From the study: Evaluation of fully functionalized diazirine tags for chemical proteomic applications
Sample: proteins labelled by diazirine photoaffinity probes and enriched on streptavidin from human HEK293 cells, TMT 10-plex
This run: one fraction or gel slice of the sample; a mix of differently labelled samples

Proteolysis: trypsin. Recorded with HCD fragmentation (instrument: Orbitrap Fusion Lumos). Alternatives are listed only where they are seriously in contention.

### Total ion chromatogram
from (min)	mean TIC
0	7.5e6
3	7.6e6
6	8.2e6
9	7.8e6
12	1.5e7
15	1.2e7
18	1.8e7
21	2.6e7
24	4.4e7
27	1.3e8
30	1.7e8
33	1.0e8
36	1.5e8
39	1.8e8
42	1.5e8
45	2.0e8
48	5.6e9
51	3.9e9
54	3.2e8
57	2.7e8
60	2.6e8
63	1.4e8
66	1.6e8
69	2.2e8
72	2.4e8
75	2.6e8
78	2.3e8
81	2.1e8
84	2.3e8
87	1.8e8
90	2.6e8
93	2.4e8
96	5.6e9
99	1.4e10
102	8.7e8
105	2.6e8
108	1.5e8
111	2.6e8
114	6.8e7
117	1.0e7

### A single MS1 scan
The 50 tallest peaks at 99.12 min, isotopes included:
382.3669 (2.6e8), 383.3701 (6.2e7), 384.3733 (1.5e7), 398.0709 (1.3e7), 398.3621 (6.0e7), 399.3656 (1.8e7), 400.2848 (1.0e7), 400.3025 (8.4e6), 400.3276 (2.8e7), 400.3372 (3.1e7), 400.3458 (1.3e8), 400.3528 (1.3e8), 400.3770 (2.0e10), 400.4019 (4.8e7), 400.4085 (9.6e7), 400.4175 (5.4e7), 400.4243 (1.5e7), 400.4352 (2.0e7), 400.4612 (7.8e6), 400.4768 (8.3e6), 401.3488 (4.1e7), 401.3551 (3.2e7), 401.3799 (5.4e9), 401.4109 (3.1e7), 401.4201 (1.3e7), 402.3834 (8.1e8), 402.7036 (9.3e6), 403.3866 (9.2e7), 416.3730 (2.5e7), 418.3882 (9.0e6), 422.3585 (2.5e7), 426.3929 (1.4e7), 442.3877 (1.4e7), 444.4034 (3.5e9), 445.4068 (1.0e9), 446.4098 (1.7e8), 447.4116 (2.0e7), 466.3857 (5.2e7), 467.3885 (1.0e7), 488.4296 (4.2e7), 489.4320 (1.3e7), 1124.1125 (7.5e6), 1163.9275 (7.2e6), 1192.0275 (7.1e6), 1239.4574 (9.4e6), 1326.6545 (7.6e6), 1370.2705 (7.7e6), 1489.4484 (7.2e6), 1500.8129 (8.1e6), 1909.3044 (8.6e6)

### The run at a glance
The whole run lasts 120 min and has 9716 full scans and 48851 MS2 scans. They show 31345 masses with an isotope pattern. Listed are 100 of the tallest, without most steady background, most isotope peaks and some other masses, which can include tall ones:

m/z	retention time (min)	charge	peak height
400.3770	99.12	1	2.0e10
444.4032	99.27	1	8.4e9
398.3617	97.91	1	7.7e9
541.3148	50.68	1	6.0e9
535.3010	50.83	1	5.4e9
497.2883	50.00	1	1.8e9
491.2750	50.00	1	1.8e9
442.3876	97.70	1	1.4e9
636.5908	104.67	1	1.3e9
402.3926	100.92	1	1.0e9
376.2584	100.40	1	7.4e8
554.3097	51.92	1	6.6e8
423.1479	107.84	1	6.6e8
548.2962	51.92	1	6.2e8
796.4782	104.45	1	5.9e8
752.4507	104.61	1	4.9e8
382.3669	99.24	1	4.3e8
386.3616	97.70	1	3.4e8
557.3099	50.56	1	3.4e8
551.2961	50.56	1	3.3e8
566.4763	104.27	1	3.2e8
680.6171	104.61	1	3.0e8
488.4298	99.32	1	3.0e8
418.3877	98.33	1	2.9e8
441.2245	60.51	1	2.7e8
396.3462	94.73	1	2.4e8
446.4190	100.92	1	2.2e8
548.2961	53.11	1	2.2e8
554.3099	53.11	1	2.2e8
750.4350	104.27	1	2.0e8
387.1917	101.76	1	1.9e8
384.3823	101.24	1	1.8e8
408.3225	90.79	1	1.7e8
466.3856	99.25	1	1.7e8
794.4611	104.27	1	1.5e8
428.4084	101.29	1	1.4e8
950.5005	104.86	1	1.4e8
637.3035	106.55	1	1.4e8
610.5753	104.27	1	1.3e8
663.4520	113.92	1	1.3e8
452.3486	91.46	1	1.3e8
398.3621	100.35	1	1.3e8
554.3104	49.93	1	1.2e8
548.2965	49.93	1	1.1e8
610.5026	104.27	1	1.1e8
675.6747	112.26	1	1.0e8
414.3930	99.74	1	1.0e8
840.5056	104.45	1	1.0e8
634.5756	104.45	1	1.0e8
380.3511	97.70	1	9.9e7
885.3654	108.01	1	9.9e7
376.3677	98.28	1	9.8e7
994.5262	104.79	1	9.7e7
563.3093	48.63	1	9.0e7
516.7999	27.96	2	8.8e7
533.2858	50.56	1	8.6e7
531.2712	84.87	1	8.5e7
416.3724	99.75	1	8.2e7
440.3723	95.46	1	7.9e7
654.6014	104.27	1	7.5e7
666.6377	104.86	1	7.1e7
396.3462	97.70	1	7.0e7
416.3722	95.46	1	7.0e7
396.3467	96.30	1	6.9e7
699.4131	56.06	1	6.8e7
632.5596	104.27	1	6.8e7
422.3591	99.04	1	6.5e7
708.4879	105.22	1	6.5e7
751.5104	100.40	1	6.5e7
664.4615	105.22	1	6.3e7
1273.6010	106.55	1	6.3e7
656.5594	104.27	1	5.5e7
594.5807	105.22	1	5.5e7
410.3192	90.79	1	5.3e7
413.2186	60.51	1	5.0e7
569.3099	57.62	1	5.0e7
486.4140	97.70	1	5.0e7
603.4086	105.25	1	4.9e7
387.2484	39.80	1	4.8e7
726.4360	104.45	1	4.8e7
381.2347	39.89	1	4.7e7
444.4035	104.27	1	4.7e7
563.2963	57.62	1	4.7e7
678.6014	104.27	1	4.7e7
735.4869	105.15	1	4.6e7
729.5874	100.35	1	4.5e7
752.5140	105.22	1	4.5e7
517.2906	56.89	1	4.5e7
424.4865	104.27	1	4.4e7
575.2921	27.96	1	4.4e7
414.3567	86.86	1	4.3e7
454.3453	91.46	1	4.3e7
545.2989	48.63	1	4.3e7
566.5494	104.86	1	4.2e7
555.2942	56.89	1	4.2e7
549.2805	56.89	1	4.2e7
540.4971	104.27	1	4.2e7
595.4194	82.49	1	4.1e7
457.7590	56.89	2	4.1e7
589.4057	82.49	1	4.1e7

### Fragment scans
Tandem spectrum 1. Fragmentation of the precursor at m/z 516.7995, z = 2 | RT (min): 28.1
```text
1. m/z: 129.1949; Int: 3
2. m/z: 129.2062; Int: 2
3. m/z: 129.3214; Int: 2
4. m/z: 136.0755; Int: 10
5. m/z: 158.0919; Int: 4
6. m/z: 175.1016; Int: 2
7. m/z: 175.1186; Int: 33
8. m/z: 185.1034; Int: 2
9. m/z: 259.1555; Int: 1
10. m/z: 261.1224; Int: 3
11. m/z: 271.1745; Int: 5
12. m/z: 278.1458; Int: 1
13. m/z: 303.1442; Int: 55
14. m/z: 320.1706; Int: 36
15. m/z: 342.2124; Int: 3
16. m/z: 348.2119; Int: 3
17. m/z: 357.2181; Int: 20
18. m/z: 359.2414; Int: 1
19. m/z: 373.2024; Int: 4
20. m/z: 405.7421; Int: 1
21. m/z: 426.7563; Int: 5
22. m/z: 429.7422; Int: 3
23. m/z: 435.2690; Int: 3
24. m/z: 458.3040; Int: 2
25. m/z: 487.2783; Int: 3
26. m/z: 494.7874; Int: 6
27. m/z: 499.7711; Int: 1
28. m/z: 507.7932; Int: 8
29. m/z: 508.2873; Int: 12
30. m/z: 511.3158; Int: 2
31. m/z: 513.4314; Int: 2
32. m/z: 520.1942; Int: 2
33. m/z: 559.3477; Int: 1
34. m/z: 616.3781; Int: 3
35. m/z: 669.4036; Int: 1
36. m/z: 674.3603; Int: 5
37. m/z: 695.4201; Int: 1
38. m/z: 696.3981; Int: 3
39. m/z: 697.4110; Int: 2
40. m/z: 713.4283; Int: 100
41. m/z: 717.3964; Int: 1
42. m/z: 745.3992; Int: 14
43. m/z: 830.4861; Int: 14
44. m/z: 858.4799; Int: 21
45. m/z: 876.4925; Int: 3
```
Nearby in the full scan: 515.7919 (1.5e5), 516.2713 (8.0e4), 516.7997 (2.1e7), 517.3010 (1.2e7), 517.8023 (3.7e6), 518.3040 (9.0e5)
First choice: YRPGTVALR
Reliability: 99%
Interpreted peaks:
713.43  y7
303.14  b2-NH3
320.17  b2
175.12  y1
858.48  b8
357.22  y7²⁺
745.40  b7
830.49  a8
508.29  precursor-NH3²⁺
136.08  imm. Y
507.79  precursor-H2O²⁺
674.36  b6
271.17  y2-NH3
426.76  y8-NH3²⁺
158.09  y1-NH3
373.20  b7²⁺
616.38  y6
696.40  y7-NH3
435.27  y8²⁺
429.74  b8²⁺
342.21  y3-NH3
348.21  y7-H2O²⁺
458.30  y4
359.24  y3
695.42  y7-H2O

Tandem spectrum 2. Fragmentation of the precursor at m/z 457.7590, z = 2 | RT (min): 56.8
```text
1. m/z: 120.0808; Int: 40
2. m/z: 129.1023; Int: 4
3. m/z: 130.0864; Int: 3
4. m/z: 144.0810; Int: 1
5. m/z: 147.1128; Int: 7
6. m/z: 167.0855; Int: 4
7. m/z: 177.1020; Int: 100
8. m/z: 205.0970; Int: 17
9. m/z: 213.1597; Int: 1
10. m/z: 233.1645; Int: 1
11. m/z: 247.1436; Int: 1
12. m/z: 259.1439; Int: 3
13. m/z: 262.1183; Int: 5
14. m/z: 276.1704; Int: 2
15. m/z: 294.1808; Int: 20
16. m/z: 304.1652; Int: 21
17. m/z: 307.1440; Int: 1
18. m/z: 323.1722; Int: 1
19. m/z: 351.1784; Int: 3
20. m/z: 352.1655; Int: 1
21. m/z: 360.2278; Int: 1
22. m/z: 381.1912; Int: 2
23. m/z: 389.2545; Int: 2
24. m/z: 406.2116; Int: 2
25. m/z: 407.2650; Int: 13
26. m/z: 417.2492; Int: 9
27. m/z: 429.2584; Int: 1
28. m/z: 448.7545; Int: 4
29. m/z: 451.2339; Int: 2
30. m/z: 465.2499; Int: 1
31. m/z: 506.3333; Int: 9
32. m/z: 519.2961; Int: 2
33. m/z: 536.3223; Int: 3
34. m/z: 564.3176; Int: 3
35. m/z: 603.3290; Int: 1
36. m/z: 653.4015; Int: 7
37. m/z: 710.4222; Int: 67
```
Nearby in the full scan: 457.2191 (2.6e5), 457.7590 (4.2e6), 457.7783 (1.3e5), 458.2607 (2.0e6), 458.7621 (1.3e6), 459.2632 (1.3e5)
First choice: GFGFVLFK
Reliability: 99%
Interpreted peaks:
177.10  a2
710.42  y6
120.08  imm. F
304.17  internal-GFV
294.18  y2
205.10  b2
407.27  y3
506.33  y4
417.25  internal-GFVL
147.11  y1
653.40  y5
262.12  b3
448.75  precursor-H2O²⁺
129.10  y1-H2O
130.09  y1-NH3
276.17  y2-H2O
451.23  internal-FGFV
389.25  y3-H2O
360.23  internal-FVL
352.17  internal-FGF
603.33  b6-H2O
213.16  internal-VL
247.14  internal-FV

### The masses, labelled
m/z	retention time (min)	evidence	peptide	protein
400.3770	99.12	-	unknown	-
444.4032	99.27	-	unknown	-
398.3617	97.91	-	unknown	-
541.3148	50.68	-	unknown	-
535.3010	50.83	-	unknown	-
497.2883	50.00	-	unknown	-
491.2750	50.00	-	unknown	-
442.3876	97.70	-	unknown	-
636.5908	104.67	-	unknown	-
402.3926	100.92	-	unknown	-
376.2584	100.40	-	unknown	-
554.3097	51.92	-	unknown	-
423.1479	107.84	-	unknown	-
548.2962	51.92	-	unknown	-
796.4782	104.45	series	probably an ethoxylated polymer, one of a series with steps of C2H4O	-
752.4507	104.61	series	probably an ethoxylated polymer, one of a series with steps of C2H4O	-
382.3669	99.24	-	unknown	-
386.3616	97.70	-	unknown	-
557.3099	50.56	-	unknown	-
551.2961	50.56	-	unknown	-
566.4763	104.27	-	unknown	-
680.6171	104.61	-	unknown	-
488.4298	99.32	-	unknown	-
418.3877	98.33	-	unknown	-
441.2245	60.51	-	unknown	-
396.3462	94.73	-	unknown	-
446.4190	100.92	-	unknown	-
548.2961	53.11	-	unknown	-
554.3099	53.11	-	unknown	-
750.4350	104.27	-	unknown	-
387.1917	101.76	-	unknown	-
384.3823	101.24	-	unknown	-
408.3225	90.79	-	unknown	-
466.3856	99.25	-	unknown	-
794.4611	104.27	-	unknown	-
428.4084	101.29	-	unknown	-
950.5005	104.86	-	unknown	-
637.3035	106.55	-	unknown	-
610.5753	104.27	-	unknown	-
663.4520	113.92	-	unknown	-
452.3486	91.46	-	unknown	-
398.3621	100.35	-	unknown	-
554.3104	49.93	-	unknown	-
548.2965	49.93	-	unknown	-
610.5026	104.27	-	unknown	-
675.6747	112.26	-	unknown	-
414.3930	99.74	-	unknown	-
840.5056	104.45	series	probably an ethoxylated polymer, one of a series with steps of C2H4O	-
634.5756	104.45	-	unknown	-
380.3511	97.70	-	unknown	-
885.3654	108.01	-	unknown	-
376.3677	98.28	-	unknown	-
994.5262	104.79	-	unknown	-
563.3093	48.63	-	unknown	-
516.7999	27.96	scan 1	YRPGTVALR	H3C15 (or a close relative)
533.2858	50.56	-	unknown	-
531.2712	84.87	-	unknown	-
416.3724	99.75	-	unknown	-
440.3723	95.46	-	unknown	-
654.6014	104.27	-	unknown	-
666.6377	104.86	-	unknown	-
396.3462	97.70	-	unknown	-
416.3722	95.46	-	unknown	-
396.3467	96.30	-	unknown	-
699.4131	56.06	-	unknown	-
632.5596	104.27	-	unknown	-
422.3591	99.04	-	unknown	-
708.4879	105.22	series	probably an ethoxylated polymer, one of a series with steps of C2H4O	-
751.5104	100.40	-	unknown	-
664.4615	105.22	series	probably an ethoxylated polymer, one of a series with steps of C2H4O	-
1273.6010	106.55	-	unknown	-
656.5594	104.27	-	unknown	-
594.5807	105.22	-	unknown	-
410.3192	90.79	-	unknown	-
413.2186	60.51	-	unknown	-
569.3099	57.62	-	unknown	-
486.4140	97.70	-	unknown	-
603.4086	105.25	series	probably an ethoxylated polymer, one of a series with steps of C2H4O	-
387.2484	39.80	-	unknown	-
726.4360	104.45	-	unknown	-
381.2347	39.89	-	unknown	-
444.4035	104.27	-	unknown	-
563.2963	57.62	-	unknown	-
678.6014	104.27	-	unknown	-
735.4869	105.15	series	probably an ethoxylated polymer, one of a series with steps of C2H4O	-
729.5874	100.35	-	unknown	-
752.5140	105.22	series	probably an ethoxylated polymer, one of a series with steps of C2H4O	-
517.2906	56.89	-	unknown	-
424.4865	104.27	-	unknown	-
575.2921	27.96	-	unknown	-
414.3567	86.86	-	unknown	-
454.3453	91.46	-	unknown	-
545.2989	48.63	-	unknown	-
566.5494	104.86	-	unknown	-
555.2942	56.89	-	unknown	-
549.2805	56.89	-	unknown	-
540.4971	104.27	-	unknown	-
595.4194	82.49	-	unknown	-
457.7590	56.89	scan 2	GFGFVLFK	HNRNPD (or a close relative)
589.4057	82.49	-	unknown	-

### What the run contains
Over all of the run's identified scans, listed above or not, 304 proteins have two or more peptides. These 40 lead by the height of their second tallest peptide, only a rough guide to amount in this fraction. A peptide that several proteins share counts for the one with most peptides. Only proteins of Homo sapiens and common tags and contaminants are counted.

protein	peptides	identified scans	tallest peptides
Histone H2A type 2-A (H2AC18, Q6FI13) (or a close relative)	12	47	3.3e8 1.5e7 5.5e6
Tubulin beta chain (TUBB, P07437)	14	33	1.9e7 7.6e6 3.5e6
Histone H3.2 (H3C15, Q71DI3) (or a close relative)	14	25	8.8e7 7.5e6 4.3e6
ADP/ATP translocase 2 (SLC25A5, P05141)	45	156	6.9e7 7.3e6 6.8e6
Histone H1.4 (H1-4, P10412) (or a close relative)	17	20	5.9e6 4.1e6 1.2e6
Calnexin (CANX, P27824)	7	16	4.5e6 4.1e6 5.1e5
Histone H4 (H4C1, P62805)	16	48	9.0e6 4.0e6 2.9e6
Actin, cytoplasmic 2 (ACTG1, P63261) (or a close relative)	25	98	5.3e6 3.6e6 1.9e6
Non-selective voltage-gated ion channel VDAC2 (VDAC2, P45880)	19	29	1.2e7 3.0e6 2.9e6
Non-selective voltage-gated ion channel VDAC1 (VDAC1, P21796)	28	42	2.3e7 2.9e6 2.6e6
Trypsin (P00761, Sus scrofa), a common contaminant	5	8	7.8e6 2.9e6 1.2e6
Histone H2B type 1-K (H2BC12, O60814) (or a close relative)	14	26	5.4e6 2.6e6 2.0e6
Heterogeneous nuclear ribonucleoprotein A/B (HNRNPAB, Q99729)	9	13	1.3e7 2.6e6 2.2e6
3-beta-hydroxysteroid-Delta(8),Delta(7)-isomerase (EBP, Q15125)	3	4	3.0e6 2.5e6 2.6e5
Streptavidin (P22629, Streptomyces avidinii), a common contaminant	20	30	2.9e6 2.4e6 2.1e6
Heterogeneous nuclear ribonucleoprotein D0 (HNRNPD, Q14103)	7	14	4.1e7 2.4e6 1.1e6
Protein YIPF4 (YIPF4, Q9BSR8)	2	3	3.5e6 2.4e6
Sideroflexin-1 (SFXN1, Q9H9B4)	8	11	3.1e6 2.2e6 3.8e5
Heterogeneous nuclear ribonucleoprotein A1 (HNRNPA1, P09651)	14	20	1.0e7 2.1e6 6.7e5
Thioredoxin domain-containing protein 5 (TXNDC5, Q8NBS9)	4	6	9.6e6 2.0e6 1.8e6
Lamina-associated polypeptide 2, isoforms beta/gamma (TMPO, P42167)	9	16	3.1e6 1.8e6 6.6e5
Protein-S-isoprenylcysteine O-methyltransferase (ICMT, O60725)	5	13	5.7e6 1.7e6 1.2e6
CAAX prenyl protease 1 homolog (ZMPSTE24, O75844)	3	12	5.1e6 1.7e6 6.3e4
Transmembrane protein 33 (TMEM33, P57088)	4	4	2.3e6 1.6e6 6.4e5
HIG1 domain family member 1A, mitochondrial (HIGD1A, Q9Y241)	6	10	3.4e6 1.5e6 1.4e6
Very-long-chain enoyl-CoA reductase (TECR, Q9NZ01)	5	10	2.8e6 1.4e6 7.7e5
Translocator protein (TSPO, P30536)	5	9	1.8e6 1.4e6 1.3e6
Delta(14)-sterol reductase LBR (LBR, Q14739)	7	13	1.7e7 1.3e6 1.2e6
Heterogeneous nuclear ribonucleoproteins A2/B1 (HNRNPA2B1, P22626)	6	9	1.3e6 1.3e6 3.0e5
Phosphatidylinositol-3-phosphatase SAC1 (SACM1L, Q9NTJ5)	4	6	1.8e6 1.3e6 1.3e5
Protein disulfide-isomerase A3 (PDIA3, P30101)	5	7	6.6e6 1.2e6 1.1e6
NADH-cytochrome b5 reductase 3 (CYB5R3, P00387)	3	7	2.0e6 1.2e6 1.5e5
7-dehydrocholesterol reductase (DHCR7, Q9UBM7)	5	6	2.0e6 1.2e6 0
Histone H2B type 1-J (H2BC11, P06899) (or a close relative)	4	6	1.8e6 1.2e6 4.4e5
Derlin-1 (DERL1, Q9BUN8)	2	4	1.2e6 1.2e6
ADP/ATP translocase 3 (SLC25A6, P12236)	11	28	2.0e6 1.1e6 8.7e5
Solute carrier family 25 member 3 (SLC25A3, Q00325)	18	27	2.1e6 1.1e6 6.7e5
Signal peptidase complex catalytic subunit SEC11A (SEC11A, P67812)	6	12	1.8e6 1.1e6 7.0e5
ER lumen protein-retaining receptor 1 (KDELR1, P24390)	3	11	3.4e6 1.1e6 1.0e6
Neutral alpha-glucosidase AB (GANAB, Q14697)	8	9	1.6e6 1.1e6 7.8e5